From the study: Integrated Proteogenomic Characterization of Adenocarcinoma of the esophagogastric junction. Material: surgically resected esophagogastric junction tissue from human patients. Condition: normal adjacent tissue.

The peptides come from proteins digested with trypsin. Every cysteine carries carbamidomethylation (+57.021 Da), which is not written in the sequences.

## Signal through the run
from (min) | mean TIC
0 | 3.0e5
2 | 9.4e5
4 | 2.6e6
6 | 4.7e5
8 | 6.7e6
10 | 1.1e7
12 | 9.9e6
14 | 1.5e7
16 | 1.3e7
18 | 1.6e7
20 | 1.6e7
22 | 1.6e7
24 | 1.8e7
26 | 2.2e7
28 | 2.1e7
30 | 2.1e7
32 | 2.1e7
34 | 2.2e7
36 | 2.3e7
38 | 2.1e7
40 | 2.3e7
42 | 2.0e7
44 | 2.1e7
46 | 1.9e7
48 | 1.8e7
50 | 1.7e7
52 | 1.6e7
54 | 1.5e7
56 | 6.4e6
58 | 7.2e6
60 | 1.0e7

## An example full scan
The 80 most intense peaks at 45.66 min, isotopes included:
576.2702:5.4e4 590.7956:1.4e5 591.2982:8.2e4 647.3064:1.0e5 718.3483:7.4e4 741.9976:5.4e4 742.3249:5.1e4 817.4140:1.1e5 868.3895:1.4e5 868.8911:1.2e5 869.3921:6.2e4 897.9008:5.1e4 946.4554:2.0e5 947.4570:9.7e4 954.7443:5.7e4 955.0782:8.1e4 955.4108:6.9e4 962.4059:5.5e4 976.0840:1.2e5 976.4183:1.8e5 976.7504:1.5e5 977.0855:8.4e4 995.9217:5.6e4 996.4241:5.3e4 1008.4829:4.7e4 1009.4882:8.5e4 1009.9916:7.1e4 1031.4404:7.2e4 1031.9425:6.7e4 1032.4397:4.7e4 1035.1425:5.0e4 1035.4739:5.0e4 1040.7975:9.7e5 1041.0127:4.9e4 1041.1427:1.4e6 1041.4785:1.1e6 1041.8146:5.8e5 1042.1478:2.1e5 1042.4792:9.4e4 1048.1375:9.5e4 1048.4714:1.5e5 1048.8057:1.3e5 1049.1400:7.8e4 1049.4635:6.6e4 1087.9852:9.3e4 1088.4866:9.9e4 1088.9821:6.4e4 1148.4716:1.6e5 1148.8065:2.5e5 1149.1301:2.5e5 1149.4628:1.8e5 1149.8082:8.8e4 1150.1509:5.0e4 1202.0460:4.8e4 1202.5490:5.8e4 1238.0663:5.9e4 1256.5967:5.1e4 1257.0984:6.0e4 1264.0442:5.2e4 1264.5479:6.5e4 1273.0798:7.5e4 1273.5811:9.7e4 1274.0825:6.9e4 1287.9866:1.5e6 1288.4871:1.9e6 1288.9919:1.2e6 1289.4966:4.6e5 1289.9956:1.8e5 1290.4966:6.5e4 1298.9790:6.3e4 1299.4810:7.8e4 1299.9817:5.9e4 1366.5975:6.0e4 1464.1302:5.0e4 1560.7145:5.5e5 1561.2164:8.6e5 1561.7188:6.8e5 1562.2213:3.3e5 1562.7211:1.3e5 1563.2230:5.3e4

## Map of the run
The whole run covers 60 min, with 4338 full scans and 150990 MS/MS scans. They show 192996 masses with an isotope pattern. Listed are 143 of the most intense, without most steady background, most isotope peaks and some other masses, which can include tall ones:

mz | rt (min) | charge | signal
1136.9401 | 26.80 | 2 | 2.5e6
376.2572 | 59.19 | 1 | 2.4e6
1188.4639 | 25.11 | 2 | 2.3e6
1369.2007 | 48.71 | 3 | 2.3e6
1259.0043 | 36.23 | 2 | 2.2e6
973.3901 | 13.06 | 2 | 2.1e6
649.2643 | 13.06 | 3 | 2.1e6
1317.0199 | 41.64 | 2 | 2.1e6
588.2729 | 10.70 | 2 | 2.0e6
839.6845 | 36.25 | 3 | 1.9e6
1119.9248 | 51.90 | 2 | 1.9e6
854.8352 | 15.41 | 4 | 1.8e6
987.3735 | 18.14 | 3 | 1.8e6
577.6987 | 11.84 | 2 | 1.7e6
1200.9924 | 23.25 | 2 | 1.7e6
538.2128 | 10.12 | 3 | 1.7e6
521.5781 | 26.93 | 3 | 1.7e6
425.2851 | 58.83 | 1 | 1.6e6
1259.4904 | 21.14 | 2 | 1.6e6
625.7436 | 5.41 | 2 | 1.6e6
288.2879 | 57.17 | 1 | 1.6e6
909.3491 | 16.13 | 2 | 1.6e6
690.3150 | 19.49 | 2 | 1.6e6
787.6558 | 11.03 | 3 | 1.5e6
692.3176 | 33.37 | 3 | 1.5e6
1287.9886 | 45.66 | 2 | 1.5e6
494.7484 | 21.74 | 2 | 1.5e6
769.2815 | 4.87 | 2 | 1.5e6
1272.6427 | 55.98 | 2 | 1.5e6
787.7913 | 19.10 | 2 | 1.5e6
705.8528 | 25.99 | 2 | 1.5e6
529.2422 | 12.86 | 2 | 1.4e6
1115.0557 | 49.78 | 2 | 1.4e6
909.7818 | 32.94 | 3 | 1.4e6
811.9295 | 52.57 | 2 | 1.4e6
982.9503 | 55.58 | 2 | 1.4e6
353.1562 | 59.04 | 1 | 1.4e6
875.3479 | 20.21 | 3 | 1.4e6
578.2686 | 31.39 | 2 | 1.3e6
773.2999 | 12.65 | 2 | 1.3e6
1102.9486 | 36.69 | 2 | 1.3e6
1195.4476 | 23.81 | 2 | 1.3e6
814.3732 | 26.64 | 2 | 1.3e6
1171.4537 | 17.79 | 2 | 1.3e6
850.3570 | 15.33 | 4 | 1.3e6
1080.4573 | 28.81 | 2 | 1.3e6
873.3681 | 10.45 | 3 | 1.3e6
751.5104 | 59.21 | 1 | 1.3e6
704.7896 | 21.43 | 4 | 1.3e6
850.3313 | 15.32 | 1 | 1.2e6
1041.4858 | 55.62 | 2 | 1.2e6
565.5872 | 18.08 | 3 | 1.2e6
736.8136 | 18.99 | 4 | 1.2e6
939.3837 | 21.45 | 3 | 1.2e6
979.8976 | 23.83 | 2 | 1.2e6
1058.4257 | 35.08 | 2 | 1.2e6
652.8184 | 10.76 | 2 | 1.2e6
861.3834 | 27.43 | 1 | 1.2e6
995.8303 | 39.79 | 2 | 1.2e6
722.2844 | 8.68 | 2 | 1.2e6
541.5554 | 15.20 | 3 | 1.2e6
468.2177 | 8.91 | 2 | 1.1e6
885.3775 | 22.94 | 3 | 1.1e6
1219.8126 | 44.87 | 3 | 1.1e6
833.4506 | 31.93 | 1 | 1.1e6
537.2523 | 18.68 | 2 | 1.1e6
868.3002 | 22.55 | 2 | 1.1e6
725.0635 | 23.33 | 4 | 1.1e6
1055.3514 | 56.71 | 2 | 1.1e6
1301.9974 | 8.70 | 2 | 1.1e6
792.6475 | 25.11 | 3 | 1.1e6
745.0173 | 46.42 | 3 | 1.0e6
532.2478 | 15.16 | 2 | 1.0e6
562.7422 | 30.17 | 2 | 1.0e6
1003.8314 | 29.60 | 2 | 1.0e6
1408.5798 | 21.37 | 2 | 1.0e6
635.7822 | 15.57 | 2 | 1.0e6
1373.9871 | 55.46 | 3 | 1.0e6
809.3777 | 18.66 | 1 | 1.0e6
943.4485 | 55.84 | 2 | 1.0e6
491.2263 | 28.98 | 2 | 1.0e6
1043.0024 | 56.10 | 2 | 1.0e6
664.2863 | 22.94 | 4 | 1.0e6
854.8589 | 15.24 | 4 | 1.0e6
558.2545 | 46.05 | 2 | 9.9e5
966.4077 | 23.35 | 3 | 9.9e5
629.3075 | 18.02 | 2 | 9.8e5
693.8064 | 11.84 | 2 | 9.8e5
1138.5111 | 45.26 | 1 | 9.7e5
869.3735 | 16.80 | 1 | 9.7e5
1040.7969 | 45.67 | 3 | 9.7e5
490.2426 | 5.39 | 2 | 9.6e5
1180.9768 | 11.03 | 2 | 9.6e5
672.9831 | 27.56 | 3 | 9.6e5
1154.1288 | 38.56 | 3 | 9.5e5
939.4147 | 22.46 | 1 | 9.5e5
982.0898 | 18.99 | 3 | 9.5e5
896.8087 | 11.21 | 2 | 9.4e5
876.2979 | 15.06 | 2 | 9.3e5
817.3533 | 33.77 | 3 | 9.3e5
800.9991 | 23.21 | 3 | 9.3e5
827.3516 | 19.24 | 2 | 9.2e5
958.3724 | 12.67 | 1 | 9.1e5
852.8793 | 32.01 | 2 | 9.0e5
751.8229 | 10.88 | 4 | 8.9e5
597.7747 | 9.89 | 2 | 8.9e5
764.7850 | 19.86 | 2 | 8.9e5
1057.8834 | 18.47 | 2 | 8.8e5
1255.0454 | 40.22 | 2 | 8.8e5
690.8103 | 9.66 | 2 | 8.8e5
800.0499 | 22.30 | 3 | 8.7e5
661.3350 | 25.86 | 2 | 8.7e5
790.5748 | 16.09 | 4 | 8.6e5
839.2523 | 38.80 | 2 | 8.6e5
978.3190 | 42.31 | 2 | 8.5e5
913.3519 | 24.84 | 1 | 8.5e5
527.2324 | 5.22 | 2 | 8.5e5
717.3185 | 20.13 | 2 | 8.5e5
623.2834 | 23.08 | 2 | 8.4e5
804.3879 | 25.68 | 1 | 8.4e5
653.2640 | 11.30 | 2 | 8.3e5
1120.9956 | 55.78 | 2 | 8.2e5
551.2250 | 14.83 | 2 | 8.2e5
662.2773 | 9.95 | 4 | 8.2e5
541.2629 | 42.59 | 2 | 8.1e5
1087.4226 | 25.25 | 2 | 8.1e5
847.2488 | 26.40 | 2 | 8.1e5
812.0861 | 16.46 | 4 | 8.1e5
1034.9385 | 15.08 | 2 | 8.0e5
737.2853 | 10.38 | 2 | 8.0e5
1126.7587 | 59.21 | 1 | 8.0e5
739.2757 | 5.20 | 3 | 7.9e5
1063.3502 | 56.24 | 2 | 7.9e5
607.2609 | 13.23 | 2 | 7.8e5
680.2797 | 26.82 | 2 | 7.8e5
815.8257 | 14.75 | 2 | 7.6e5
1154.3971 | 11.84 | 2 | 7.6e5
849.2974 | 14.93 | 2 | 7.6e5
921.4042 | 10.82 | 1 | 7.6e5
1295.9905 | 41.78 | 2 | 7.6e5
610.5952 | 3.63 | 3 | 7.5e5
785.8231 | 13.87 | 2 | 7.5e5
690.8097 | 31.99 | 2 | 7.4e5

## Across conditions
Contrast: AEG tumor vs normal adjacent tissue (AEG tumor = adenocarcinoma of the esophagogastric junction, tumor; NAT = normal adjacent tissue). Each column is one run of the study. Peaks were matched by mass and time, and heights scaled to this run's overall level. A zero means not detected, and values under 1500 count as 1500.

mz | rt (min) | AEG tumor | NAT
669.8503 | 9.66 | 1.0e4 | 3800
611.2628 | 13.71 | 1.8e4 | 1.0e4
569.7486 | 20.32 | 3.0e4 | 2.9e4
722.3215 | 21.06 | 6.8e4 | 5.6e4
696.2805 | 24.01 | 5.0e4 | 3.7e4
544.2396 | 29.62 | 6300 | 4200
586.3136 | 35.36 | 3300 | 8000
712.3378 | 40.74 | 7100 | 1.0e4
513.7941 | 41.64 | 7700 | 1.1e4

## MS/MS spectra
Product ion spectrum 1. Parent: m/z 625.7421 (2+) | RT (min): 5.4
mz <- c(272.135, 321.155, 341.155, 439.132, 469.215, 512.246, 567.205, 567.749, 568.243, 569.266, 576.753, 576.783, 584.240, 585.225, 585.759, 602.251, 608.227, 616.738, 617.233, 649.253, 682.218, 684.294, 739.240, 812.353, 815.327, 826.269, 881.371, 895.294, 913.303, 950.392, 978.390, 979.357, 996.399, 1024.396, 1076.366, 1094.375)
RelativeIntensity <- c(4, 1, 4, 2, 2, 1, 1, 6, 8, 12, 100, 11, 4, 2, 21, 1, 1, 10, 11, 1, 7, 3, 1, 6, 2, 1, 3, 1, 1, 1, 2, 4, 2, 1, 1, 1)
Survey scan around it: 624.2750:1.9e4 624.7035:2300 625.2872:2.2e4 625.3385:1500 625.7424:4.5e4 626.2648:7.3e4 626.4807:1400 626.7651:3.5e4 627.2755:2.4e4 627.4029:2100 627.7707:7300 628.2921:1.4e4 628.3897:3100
Suggested sequence: RDS(+79.97)QDGSSYR (confidence 0.99)
Protein: LIM and SH3 domain protein 1 (LASP1, Q14847)
Ion assignments:
272.135	b2
321.155	y2-NH3
341.155	b3-H3PO4
439.132	b3
469.215	b4-H3PO4
512.246	y4
569.266	y5
576.753	p-H3PO4²⁺
584.240	b5-H3PO4
616.738	p-H2O²⁺
617.233	p-NH3²⁺
682.218	b5
684.294	y6
739.240	b6
812.353	y7
815.327	b8-H3PO4
826.269	b7
881.371	y8-H3PO4
895.294	b8-H2O
913.303	b8
978.390	b9-H3PO4
979.357	y8
996.399	y9-H3PO4
1076.366	b9
1094.375	y9

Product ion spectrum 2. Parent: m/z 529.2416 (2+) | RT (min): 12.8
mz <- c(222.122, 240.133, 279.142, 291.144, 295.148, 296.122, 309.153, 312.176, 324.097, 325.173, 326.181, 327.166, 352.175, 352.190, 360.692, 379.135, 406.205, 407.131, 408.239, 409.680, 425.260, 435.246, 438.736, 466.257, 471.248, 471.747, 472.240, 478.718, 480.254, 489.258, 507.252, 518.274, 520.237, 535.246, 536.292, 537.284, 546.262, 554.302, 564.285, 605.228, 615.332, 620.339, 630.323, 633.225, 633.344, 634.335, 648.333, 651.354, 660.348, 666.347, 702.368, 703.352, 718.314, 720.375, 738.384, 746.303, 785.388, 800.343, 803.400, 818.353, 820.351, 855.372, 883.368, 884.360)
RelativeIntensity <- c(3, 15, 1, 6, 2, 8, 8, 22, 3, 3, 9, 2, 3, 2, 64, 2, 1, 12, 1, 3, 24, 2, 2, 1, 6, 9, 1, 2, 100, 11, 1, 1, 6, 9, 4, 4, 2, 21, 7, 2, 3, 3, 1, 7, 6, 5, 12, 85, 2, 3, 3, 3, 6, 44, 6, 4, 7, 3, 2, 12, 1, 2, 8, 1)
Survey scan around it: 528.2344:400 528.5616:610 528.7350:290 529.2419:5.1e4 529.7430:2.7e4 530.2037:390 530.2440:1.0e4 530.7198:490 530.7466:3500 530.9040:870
Suggested sequence: (-17.03)-QKS(+79.97)PEIHR (confidence 0.99)
Protein: Bcl-2-associated transcription factor 1 (BCLAF1, Q9NYF8)
Ion assignments:
222.122	b2-H2O
240.133	b2
295.148	y2-NH3
309.153	b3-H3PO4
312.176	y2
326.181	y5²⁺
360.692	y6-H3PO4²⁺
379.135	a3
406.205	b4-H3PO4
407.131	b3
409.680	y6²⁺
425.260	y3
480.254	p-H3PO4²⁺
520.237	p-H2O²⁺
535.246	b5-H3PO4
536.292	y4-H2O
554.302	y4
605.228	a5
633.225	b5
633.344	y5-H2O
648.333	b6-H3PO4
651.354	y5
718.314	a6
720.375	y6-H3PO4
746.303	b6
785.388	b7-H3PO4
800.343	y6-H2O
818.353	y6
855.372	a7
883.368	b7

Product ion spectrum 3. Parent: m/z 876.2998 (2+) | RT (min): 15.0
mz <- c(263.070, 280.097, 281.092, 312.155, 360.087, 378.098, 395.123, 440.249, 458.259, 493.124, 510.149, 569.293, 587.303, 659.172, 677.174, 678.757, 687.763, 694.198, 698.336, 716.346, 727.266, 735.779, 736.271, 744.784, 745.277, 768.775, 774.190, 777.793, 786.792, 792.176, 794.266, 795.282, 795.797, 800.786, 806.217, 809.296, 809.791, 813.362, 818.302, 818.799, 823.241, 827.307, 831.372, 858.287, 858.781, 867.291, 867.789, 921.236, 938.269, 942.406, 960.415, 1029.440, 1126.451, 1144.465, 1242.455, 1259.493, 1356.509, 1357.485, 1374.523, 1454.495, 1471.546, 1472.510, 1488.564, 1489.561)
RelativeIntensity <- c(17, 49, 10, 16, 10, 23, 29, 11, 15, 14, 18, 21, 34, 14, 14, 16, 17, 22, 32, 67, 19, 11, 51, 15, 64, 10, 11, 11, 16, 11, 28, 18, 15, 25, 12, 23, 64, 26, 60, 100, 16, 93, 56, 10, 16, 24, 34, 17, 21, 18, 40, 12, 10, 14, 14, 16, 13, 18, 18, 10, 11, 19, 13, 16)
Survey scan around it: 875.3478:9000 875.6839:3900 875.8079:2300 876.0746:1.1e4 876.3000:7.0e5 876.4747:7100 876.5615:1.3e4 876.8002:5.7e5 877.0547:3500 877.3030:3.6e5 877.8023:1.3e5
Suggested sequence: ESLKEEDES(+79.97)DDDNM(+15.99) (confidence 0.99)
Protein: Proteasome subunit alpha type-3 (PSMA3, P25788)
Ion assignments:
263.070	y2-NH3
280.097	y2
312.155	b3-H2O
378.098	y3-NH3
395.123	y3
440.249	b4-H2O
458.259	b4
493.124	y4-NH3
510.149	y4
569.293	b5-H2O
587.303	b5
687.763	b12-H3PO4²⁺
694.198	y6-H3PO4
698.336	b6-H2O
716.346	b6
744.784	b13-H3PO4²⁺
792.176	y6
813.362	b7-H2O
823.241	y7-H3PO4
827.307	p-H3PO4²⁺
831.372	b7
867.291	p-H2O²⁺
867.789	p-NH3²⁺
938.269	y8-H3PO4
942.406	b8-H2O
960.415	b8
1029.440	b9-H3PO4
1144.465	b10-H3PO4
1259.493	b11-H3PO4
1374.523	b12-H3PO4
1454.495	b12-H2O
1488.564	b13-H3PO4
1489.561	b13-H3PO4+i

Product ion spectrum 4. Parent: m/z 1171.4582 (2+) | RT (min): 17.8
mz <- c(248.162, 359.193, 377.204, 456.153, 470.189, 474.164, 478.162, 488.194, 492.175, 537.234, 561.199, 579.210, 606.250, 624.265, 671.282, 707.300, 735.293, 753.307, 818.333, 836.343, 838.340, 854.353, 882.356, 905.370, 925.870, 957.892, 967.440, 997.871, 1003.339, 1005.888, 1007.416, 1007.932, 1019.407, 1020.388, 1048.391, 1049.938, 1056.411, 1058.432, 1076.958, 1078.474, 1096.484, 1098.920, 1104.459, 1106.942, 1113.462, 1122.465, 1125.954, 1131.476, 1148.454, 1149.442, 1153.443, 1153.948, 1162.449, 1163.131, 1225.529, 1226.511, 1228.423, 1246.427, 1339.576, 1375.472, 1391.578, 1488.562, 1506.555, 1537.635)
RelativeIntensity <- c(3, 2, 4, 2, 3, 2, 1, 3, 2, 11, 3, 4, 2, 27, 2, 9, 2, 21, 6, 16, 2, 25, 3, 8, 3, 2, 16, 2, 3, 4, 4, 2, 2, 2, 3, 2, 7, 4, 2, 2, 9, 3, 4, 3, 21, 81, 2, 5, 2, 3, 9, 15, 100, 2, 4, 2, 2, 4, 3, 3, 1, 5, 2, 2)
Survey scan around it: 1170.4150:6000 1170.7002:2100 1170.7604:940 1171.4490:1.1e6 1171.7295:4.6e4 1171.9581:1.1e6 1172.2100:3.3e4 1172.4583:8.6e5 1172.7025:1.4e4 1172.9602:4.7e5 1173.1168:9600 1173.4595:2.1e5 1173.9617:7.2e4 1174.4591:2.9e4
Suggested sequence: ETTCSKES(+79.97)NEELTESCETK (confidence 0.99)
Protein: Kininogen-1 (KNG1, P01042)
Ion assignments:
248.162	y2
359.193	y3-H2O
377.204	y3
474.164	b4-H2O
478.162	internal TESC
492.175	b4
537.234	y4
561.199	b5-H2O
579.210	b5
606.250	y5-H2O
624.265	y5
707.300	b6
735.293	y6-H2O
753.307	y6
818.333	b7-H2O
836.343	b7
854.353	y7
882.356	y14²⁺
905.370	b8-H3PO4
925.870	y15²⁺
967.440	y8
1003.339	b8
1005.888	y16²⁺
1007.416	y17-H3PO4²⁺
1019.407	b9-H3PO4
1056.411	y17²⁺
1078.474	y9-H2O
1096.484	y9
1106.942	y18²⁺
1122.465	p-H3PO4²⁺
1148.454	b10-H3PO4
1162.449	p-H2O²⁺
1225.529	y10
1228.423	b10-H2O
1246.427	b10
1339.576	y11
1375.472	b11
1488.562	b12
1506.555	y12
1537.635	y13-H3PO4

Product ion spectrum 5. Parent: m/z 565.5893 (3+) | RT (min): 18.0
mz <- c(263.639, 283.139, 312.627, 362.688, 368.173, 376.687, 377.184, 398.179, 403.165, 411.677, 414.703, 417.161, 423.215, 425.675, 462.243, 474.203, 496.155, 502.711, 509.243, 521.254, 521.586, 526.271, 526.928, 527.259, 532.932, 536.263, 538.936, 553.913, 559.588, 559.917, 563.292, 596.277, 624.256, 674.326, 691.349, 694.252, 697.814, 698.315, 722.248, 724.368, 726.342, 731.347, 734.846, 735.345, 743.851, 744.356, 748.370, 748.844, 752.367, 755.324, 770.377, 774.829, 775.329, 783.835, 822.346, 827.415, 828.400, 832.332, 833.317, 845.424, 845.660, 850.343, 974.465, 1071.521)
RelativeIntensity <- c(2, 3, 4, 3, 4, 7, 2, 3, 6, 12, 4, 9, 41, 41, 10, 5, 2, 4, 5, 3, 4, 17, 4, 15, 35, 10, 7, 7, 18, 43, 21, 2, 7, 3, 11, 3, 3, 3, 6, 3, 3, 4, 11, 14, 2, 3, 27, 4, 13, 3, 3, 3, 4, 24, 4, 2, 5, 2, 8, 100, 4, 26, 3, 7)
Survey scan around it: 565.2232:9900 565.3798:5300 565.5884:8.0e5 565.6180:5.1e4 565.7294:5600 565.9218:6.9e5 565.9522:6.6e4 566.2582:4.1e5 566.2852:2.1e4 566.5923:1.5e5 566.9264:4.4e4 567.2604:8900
Suggested sequence: KGDRS(+79.97)PEPGQTWTR (confidence 0.99)
Protein: Neuroblast differentiation-associated protein AHNAK (AHNAK, Q09666)
Ion assignments:
263.639	b5-H3PO4²⁺
283.139	b3-H2O
312.627	b5²⁺
376.687	b7-H3PO4²⁺
414.703	y7-NH3²⁺
417.161	b7-NH3²⁺
423.215	y7²⁺
425.675	b7²⁺
462.243	y3
474.203	b8²⁺
496.155	internal GDRS(+79.97)
502.711	b9²⁺
526.271	b5-H3PO4
527.259	y9-H2O²⁺
532.932	p-H3PO4³⁺
536.263	y9²⁺
559.588	p-H2O³⁺
559.917	p-NH3³⁺
563.292	y4
674.326	y5-NH3
691.349	y5
697.814	y11²⁺
698.315	y11²⁺+i
731.347	y6-NH3
734.846	y13-H3PO4²⁺
735.345	y13-H3PO4²⁺+i
748.370	y6
752.367	b7-H3PO4
755.324	y12²⁺
774.829	y13-H2O²⁺
775.329	y13-NH3²⁺
783.835	y13²⁺
822.346	a7
827.415	y7-H2O
828.400	y7-NH3
832.332	b7-H2O
833.317	b7-NH3
845.424	y7
850.343	b7
974.465	y8
1071.521	y9

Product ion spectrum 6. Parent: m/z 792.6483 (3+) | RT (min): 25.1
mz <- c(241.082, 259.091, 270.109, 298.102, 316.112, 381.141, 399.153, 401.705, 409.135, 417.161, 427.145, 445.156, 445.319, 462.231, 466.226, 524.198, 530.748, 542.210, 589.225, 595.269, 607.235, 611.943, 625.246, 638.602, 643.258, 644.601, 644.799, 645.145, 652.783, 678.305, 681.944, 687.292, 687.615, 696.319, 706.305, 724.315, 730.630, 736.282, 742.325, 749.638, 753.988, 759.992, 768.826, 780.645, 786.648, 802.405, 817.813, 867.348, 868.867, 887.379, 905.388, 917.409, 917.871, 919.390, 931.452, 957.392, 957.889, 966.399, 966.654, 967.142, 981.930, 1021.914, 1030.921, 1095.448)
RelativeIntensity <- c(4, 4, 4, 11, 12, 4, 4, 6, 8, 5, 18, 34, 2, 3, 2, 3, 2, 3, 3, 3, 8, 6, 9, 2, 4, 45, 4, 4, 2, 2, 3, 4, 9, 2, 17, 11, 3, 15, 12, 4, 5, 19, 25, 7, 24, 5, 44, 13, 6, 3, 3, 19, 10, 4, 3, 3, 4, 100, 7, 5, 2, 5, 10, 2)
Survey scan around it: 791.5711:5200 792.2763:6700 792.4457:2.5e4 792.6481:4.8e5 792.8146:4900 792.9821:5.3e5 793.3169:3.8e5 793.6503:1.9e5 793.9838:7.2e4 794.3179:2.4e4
Suggested sequence: EGEEPTVYS(+79.97)DEEEPKDESAR (confidence 0.99)
Protein: Membrane-associated progesterone receptor component 1 (PGRMC1, O00264)
Ion assignments:
241.082	internal EE-H2O
259.091	internal EE
298.102	b3-H2O
316.112	b3
401.705	y7²⁺
417.161	a4
427.145	b4-H2O
445.156	b4
462.231	y4
466.226	y8²⁺
524.198	b5-H2O
530.748	y9²⁺
542.210	b5
595.269	y10²⁺
625.246	b6-H2O
643.258	b6
652.783	y11²⁺
687.292	y12-H3PO4²⁺
687.615	y17³⁺
724.315	b7-H2O
730.630	y18³⁺
736.282	y12²⁺
742.325	b7
749.638	y19³⁺
759.992	p-H3PO4³⁺
768.826	y13-H3PO4²⁺
786.648	p-H2O³⁺
802.405	y7
817.813	y13²⁺
867.348	y14²⁺
887.379	b8-H2O
905.388	b8
917.409	y16-H3PO4²⁺
917.871	y15²⁺
931.452	y8
957.392	y16-H2O²⁺
957.889	y16-NH3²⁺
966.399	y16²⁺
981.930	y17-H3PO4²⁺
1021.914	y17-H2O²⁺
1030.921	y17²⁺
1095.448	y18²⁺

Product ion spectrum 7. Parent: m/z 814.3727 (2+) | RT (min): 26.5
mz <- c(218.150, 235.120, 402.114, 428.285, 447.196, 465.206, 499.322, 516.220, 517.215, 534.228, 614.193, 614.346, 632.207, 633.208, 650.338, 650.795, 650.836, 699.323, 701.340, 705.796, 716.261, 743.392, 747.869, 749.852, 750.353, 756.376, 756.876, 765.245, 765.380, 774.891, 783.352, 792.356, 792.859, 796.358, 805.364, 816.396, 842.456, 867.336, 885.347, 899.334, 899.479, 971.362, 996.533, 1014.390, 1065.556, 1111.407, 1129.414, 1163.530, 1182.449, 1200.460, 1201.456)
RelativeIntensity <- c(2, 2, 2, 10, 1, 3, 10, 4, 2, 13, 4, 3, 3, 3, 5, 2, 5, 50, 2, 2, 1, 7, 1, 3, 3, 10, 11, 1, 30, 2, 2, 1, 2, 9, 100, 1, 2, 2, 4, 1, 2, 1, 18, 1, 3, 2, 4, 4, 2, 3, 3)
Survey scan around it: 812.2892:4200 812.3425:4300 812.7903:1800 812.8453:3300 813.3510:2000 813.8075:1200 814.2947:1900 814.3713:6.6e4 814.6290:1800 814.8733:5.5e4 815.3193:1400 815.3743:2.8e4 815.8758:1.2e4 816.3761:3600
Suggested sequence: ETPHS(+79.97)PGVEDAPIAK (confidence 0.99)
Protein: LIM domain and actin-binding protein 1 (LIMA1, Q9UHB6)
Ion assignments:
218.150	y2
235.120	internal PH
402.114	internal PHS(+79.97)
428.285	y4
447.196	b4-H2O
465.206	b4
499.322	y5
516.220	b10-H3PO4²⁺
534.228	b5-H3PO4
614.193	b5-H2O
614.346	y6
632.207	b5
650.338	y13-H3PO4²⁺
650.795	y12²⁺
650.836	y13-H3PO4²⁺+i
699.323	y13²⁺
705.796	b13²⁺
743.392	y7
749.852	y14²⁺
750.353	y14²⁺+i
765.380	p-H3PO4²⁺
805.364	p-H2O²⁺
842.456	y8
867.336	b8-H2O
885.347	b8
899.479	y9
996.533	y10
1014.390	b9
1065.556	y11-H3PO4
1111.407	b10-H2O
1129.414	b10
1163.530	y11
1182.449	b11-H2O
1200.460	b11
1201.456	b11+i

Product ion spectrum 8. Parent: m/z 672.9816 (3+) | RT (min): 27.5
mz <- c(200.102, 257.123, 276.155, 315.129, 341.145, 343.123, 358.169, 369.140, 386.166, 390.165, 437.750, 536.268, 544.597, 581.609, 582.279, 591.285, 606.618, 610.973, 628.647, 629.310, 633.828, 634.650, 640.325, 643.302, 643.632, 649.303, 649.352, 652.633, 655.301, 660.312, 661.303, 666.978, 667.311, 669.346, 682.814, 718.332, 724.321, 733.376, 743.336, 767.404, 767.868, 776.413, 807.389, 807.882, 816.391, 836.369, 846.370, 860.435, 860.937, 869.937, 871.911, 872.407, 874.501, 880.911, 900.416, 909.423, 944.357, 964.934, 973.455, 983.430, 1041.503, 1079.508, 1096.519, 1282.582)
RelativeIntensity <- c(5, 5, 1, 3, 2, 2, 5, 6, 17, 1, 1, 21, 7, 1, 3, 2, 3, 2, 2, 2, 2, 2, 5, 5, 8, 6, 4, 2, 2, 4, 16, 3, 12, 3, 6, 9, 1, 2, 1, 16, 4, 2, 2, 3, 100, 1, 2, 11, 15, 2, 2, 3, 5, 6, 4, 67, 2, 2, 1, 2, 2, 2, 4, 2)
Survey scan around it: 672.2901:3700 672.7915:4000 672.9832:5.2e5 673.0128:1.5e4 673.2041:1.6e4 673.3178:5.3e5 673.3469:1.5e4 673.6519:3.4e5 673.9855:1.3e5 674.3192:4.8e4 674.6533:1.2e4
Suggested sequence: AQGEPVAGHES(+79.97)PKIPYEK (confidence 0.99)
Protein: Protein transport protein Sec31A (SEC31A, O94979)
Ion assignments:
200.102	b2
257.123	b3
276.155	y2
315.129	internal QGE
358.169	a4
369.140	b4-NH3
386.166	b4
390.165	internal PYE
437.750	y7²⁺
536.268	y4
582.279	b6
591.285	internal PVAGHE
606.618	y16³⁺
633.828	y11-H3PO4²⁺
640.325	p-H3PO4³⁺
649.303	y17³⁺
649.352	y5
666.978	p-H2O³⁺
667.311	p-NH3³⁺
669.346	y12-H3PO4²⁺
682.814	y11²⁺
718.332	y12²⁺
767.404	y14-H3PO4²⁺
767.868	y13²⁺
807.389	y14-H2O²⁺
807.882	y14-NH3²⁺
816.391	y14²⁺
860.435	y16-H3PO4²⁺
860.937	y16-H3PO4²⁺+i
871.911	y15-H2O²⁺
872.407	y15-NH3²⁺
874.501	y7
880.911	y15²⁺
900.416	y16-H2O²⁺
909.423	y16²⁺
964.934	y17-NH3²⁺
973.455	y17²⁺
1041.503	y8

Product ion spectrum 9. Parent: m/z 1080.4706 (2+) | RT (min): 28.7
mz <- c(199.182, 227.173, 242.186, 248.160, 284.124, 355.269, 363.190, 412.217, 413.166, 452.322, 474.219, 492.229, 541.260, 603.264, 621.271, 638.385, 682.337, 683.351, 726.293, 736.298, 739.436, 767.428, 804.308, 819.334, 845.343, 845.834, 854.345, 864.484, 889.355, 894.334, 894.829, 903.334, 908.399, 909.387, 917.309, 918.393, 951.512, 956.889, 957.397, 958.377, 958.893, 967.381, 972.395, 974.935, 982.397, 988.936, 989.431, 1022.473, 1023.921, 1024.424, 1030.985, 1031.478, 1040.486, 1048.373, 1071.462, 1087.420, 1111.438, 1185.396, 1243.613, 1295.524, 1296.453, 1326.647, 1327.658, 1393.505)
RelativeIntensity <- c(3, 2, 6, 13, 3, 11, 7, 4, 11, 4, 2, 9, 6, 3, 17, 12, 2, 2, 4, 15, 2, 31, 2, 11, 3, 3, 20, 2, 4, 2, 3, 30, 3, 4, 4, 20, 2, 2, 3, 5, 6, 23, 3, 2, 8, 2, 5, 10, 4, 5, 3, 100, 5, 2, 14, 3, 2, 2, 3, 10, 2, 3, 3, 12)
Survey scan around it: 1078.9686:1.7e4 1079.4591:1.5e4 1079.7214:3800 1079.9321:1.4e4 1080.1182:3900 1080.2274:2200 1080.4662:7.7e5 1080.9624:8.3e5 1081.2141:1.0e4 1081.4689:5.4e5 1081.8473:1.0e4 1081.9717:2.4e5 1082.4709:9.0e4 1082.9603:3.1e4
Suggested sequence: LLKPGEEPSEYT(+79.97)DEEDTK (confidence 0.99)
Protein: Membrane-associated progesterone receptor component 2 (PGRMC2, O15173)
Ion assignments:
199.182	a2
227.173	b2
242.186	internal LK
248.160	y2
284.124	internal PGE
355.269	b3
363.190	y3
412.217	internal KPGE
413.166	internal PGEE
452.322	b4
474.219	y4-H2O
492.229	y4
603.264	y5-H2O
621.271	y5
638.385	b6
736.298	y6
739.436	a7
767.428	b7
819.334	y7-H3PO4
854.345	y15-H3PO4²⁺
864.484	b8
894.334	y15-H2O²⁺
894.829	y15-H2O²⁺+i
903.334	y15²⁺
917.309	y7
918.393	y16-H3PO4²⁺
951.512	b9
956.889	b16²⁺
957.397	b16²⁺+i
958.377	y16-H2O²⁺
967.381	y16²⁺
974.935	y17-H3PO4²⁺
982.397	y8-H3PO4
1023.921	y17²⁺
1024.424	y17²⁺+i
1031.478	p-H3PO4²⁺
1071.462	p-H2O²⁺
1111.438	y9-H3PO4
1243.613	b11
1295.524	y11-H3PO4
1296.453	y10
1326.647	b12-H3PO4
1327.658	b12-H3PO4+i
1393.505	y11

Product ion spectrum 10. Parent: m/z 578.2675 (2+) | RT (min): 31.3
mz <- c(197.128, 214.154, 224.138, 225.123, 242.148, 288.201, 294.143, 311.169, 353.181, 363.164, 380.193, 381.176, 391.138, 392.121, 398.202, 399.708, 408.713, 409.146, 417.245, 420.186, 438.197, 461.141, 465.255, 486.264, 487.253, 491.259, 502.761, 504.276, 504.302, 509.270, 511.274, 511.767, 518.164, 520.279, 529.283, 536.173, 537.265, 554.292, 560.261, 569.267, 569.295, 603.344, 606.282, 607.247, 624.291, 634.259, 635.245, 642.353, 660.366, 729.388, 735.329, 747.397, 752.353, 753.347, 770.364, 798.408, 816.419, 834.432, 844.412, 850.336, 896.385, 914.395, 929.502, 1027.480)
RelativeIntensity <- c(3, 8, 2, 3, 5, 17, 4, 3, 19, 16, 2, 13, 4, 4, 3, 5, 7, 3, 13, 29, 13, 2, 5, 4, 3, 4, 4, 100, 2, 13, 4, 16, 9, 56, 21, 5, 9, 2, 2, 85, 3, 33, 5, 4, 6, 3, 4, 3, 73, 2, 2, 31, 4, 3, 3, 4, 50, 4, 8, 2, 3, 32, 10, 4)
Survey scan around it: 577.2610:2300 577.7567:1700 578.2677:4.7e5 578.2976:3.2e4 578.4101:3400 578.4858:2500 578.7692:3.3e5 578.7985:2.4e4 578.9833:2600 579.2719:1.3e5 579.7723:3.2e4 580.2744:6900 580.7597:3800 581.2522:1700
Suggested sequence: QLS(+79.97)SGVSEIR (confidence 0.99)
Protein: Heat shock protein beta-1 (HSPB1, P04792)
Ion assignments:
214.154	a2
224.138	b2-H2O
225.123	b2-NH3
242.148	b2
288.201	y2
311.169	b3-H3PO4
391.138	b3-H2O
392.121	b3-NH3
398.202	b4-H3PO4
408.713	y8-H3PO4²⁺
409.146	b3
417.245	y3
465.255	y9-H3PO4²⁺
486.264	y4-H2O
487.253	y4-NH3
504.276	y4
529.283	p-H3PO4²⁺
536.173	b5-NH3
554.292	b6-H3PO4
569.267	p-H2O²⁺
603.344	y5
634.259	b6-H2O
635.245	b6-NH3
642.353	y6-H2O
660.366	y6
729.388	y7-H2O
747.397	y7
770.364	b8-H3PO4
816.419	y8-H3PO4
850.336	b8-H2O
896.385	y8-H2O
914.395	y8
929.502	y9-H3PO4
1027.480	y9

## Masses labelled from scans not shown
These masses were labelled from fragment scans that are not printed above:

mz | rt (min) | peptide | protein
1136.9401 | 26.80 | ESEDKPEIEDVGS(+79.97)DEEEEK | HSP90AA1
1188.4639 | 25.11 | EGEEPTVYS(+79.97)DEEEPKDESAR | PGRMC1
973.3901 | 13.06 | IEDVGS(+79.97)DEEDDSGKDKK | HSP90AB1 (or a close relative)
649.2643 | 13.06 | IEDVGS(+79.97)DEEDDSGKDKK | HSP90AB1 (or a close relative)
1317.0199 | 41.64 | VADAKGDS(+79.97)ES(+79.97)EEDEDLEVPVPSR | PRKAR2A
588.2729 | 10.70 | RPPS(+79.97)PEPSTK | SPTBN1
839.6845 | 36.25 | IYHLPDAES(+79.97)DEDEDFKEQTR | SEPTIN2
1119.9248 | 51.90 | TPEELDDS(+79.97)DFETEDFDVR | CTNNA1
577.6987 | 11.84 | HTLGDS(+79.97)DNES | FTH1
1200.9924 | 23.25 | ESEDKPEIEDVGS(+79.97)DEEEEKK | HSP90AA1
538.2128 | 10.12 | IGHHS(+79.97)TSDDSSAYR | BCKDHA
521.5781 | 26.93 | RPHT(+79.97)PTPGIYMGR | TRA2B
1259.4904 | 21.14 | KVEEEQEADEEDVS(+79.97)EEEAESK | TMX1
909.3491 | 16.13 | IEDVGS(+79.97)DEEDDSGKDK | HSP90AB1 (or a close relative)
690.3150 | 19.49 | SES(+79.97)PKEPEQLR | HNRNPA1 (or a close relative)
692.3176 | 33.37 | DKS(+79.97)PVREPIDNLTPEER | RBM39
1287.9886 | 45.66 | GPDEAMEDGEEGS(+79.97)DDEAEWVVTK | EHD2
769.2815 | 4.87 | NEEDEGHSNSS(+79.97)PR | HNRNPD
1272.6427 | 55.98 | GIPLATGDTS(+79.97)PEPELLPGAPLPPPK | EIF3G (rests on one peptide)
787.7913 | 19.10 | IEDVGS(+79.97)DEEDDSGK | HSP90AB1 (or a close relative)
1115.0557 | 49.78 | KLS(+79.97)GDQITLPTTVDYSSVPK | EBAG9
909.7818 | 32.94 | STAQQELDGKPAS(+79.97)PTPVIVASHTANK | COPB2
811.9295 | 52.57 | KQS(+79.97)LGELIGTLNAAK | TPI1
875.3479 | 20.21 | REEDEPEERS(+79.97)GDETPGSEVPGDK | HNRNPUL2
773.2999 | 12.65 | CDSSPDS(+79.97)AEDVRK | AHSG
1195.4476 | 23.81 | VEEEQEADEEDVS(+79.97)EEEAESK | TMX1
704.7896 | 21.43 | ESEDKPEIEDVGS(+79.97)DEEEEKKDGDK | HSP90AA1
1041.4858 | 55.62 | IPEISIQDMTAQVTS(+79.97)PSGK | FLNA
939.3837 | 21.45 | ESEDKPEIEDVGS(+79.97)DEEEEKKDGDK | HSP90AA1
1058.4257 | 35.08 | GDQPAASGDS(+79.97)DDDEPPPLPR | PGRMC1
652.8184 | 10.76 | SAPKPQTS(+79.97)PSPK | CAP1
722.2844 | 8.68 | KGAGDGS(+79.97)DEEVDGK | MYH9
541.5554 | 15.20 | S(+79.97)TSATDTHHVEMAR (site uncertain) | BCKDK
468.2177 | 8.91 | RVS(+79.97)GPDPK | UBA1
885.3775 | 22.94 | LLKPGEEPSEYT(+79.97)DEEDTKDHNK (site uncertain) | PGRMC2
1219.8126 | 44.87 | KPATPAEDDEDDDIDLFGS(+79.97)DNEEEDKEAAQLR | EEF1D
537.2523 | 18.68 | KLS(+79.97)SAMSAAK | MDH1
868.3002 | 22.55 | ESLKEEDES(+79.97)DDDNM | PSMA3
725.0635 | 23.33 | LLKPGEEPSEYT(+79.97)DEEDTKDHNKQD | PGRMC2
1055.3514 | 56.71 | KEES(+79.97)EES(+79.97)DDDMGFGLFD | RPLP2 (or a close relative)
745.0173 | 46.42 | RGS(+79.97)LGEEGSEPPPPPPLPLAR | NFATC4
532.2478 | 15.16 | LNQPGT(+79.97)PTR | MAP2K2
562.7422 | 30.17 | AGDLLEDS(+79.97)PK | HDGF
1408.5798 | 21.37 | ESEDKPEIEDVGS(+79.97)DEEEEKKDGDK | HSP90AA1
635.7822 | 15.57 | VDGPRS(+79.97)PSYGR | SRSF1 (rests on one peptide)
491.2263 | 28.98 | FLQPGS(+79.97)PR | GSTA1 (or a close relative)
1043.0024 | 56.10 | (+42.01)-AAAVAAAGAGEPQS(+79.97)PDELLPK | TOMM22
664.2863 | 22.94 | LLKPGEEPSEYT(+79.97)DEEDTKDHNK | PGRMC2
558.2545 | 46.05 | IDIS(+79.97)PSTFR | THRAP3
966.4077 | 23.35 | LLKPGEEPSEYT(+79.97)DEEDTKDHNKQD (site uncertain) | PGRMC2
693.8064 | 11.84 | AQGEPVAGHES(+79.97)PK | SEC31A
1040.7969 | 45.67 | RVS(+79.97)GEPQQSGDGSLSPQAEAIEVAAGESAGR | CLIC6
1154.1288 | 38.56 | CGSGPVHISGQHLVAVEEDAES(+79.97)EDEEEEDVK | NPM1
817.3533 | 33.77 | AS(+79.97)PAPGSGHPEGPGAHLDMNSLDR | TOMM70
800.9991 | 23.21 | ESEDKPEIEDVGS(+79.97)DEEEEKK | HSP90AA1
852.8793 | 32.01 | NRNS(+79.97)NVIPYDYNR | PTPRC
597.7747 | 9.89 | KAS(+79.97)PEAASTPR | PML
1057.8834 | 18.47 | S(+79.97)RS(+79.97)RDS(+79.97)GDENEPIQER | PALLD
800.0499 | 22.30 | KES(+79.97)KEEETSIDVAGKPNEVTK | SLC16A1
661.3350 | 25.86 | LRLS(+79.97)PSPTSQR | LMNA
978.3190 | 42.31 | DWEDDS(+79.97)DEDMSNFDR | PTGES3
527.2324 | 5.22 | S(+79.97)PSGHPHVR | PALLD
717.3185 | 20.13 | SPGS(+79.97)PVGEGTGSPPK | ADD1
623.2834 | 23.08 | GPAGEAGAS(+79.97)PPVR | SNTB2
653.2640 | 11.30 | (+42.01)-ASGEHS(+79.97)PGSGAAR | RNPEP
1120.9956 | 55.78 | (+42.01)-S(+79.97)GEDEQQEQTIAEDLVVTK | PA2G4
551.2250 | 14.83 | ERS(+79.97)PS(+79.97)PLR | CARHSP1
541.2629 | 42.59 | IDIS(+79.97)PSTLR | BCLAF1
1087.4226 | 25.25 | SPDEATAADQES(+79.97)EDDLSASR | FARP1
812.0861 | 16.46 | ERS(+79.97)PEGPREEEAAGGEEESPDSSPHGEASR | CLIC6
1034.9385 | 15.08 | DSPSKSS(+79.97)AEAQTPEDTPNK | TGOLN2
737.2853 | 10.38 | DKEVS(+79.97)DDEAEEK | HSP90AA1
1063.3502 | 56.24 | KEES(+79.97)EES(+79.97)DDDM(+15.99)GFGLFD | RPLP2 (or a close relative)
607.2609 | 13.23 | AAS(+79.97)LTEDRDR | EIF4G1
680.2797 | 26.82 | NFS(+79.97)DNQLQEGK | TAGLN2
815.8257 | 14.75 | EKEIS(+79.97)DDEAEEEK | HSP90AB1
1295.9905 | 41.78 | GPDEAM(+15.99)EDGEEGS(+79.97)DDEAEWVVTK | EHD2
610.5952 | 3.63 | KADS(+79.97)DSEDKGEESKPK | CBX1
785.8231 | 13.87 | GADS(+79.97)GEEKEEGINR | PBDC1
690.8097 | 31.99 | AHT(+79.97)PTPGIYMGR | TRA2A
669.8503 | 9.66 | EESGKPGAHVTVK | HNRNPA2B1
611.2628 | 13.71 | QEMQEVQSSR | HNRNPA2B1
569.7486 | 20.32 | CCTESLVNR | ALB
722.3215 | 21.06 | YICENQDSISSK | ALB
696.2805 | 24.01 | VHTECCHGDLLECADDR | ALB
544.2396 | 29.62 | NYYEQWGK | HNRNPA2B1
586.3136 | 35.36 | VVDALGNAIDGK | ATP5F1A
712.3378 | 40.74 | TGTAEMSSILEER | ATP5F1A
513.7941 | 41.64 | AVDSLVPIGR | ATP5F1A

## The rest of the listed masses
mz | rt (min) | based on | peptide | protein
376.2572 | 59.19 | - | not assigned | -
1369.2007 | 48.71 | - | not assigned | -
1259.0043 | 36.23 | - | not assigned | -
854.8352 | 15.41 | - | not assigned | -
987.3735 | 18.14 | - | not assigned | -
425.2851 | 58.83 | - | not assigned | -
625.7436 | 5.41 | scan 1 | RDS(+79.97)QDGSSYR | LASP1
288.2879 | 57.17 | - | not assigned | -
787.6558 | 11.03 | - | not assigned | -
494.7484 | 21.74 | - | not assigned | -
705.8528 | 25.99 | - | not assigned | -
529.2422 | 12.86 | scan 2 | (-17.03)-QKS(+79.97)PEIHR | BCLAF1
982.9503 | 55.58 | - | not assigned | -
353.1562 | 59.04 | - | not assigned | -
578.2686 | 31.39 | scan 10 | QLS(+79.97)SGVSEIR | HSPB1
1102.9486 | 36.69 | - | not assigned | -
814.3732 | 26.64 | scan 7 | ETPHS(+79.97)PGVEDAPIAK | LIMA1
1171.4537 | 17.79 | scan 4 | ETTCSKES(+79.97)NEELTESCETK | KNG1
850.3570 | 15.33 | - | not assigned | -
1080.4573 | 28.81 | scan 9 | LLKPGEEPSEYT(+79.97)DEEDTK | PGRMC2
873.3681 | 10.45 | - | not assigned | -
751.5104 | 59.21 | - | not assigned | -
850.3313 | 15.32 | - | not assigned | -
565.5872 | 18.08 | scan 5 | KGDRS(+79.97)PEPGQTWTR | AHNAK
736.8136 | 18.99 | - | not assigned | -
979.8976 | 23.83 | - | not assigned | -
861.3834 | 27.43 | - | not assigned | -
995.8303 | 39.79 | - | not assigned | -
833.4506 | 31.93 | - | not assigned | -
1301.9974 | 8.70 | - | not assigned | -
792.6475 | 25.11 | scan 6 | EGEEPTVYS(+79.97)DEEEPKDESAR | PGRMC1
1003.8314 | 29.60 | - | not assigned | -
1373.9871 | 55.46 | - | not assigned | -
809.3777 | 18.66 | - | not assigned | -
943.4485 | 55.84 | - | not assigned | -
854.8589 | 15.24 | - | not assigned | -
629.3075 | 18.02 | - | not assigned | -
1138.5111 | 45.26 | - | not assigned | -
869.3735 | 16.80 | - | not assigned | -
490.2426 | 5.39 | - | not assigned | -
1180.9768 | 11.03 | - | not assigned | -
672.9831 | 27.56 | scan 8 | AQGEPVAGHES(+79.97)PKIPYEK | SEC31A
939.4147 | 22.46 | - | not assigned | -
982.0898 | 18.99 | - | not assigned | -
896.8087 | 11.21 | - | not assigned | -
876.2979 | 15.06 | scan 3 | ESLKEEDES(+79.97)DDDNM(+15.99) | PSMA3
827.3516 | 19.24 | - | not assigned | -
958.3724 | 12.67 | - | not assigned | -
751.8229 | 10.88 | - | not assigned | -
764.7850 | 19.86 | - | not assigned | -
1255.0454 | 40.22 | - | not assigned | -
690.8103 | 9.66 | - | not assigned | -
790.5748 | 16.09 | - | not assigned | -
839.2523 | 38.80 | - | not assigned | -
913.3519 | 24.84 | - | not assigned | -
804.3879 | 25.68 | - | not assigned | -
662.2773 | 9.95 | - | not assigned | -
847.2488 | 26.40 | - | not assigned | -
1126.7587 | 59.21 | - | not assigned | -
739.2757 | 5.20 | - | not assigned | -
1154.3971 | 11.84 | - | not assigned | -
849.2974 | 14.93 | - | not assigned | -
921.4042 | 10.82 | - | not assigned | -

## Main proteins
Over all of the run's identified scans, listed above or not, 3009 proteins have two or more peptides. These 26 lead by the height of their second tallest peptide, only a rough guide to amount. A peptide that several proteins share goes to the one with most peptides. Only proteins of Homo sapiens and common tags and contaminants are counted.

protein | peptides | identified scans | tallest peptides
Calnexin (CANX, P27824) | 13 | 197 | 2.1e6 1.8e6 1.6e6
Heat shock protein HSP 90-alpha (HSP90AA1, P07900) | 46 | 235 | 2.5e6 1.7e6 1.3e6
Heat shock protein HSP 90-beta (HSP90AB1, P08238) | 29 | 187 | 2.1e6 1.6e6 1.5e6
Thioredoxin-related transmembrane protein 1 (TMX1, Q9H3N1) | 5 | 59 | 1.6e6 1.3e6 6.0e4
Membrane-associated progesterone receptor component 1 (PGRMC1, O00264) | 15 | 80 | 2.3e6 1.2e6 2.9e5
Neuroblast differentiation-associated protein AHNAK (AHNAK, Q09666) | 62 | 199 | 1.2e6 1.1e6 5.9e5
Membrane-associated progesterone receptor component 2 (PGRMC2, O15173) | 11 | 110 | 1.3e6 1.1e6 1.1e6
Chloride intracellular channel protein 6 (CLIC6, Q96NY7) | 38 | 234 | 1.5e6 9.7e5 8.1e5
Protein transport protein Sec31A (SEC31A, O94979) | 12 | 81 | 9.8e5 9.6e5 3.4e5
Palladin (PALLD, Q8WX93) | 12 | 73 | 8.8e5 8.5e5 6.1e5
Bcl-2-associated transcription factor 1 (BCLAF1, Q9NYF8) | 25 | 85 | 1.4e6 8.1e5 6.8e5
Alpha-2-HS-glycoprotein (AHSG, P02765) | 9 | 37 | 1.3e6 7.2e5 9.9e4
cAMP-dependent protein kinase type II-alpha regulatory subunit (PRKAR2A, P13861) | 9 | 95 | 2.1e6 6.9e5 2.7e5
Elongation factor 1-delta (EEF1D, P29692) | 35 | 149 | 1.1e6 6.2e5 2.4e5
Triosephosphate isomerase (TPI1, P60174) | 14 | 58 | 1.4e6 6.1e5 2.2e5
Nucleophosmin (NPM1, P06748) | 26 | 294 | 9.5e5 6.0e5 5.6e5
Heterogeneous nuclear ribonucleoprotein U-like protein 2 (HNRNPUL2, Q1KMD3) | 8 | 85 | 1.4e6 6.0e5 4.7e5
Septin-2 (SEPTIN2, Q15019) | 16 | 67 | 2.1e6 6.0e5 2.2e5
Kininogen-1 (KNG1, P01042) | 7 | 49 | 1.3e6 6.0e5 2.4e4
Calcium-regulated heat-stable protein 1 (CARHSP1, Q9Y2V2) | 7 | 30 | 8.2e5 6.0e5 2.0e5
Transformer-2 protein homolog beta (TRA2B, P62995) | 9 | 40 | 1.7e6 5.9e5 2.5e5
Histone deacetylase 1 (HDAC1, Q13547) | 11 | 123 | 6.0e5 5.6e5 2.9e5
Hepatoma-derived growth factor (HDGF, P51858) | 10 | 81 | 1.0e6 5.6e5 4.4e5
Heterogeneous nuclear ribonucleoprotein A1 (HNRNPA1, P09651) (or a close relative) | 7 | 38 | 1.6e6 5.3e5 1.4e5
Src substrate cortactin (CTTN, Q14247) | 6 | 39 | 6.9e5 5.0e5 2.6e4
Transcription intermediary factor 1-beta (TRIM28, Q13263) | 27 | 124 | 6.4e5 4.9e5 3.9e5

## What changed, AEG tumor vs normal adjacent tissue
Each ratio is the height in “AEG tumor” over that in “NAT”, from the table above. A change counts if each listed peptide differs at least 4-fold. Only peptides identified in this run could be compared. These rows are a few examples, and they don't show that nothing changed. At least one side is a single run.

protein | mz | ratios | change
Heterogeneous nuclear ribonucleoproteins A2/B1 (HNRNPA2B1, P22626) | 611.2628, 544.2396, 669.8503 | 1.8, 1.5, 2.6 | no clear change
Albumin (ALB, P02768) | 722.3215, 696.2805, 569.7486 | 1.2, 1.4, 1 | no clear change
ATP synthase F(1) complex subunit alpha, mitochondrial (ATP5F1A, P25705) | 513.7941, 712.3378, 586.3136 | 0.7, 0.71, 0.41 | no clear change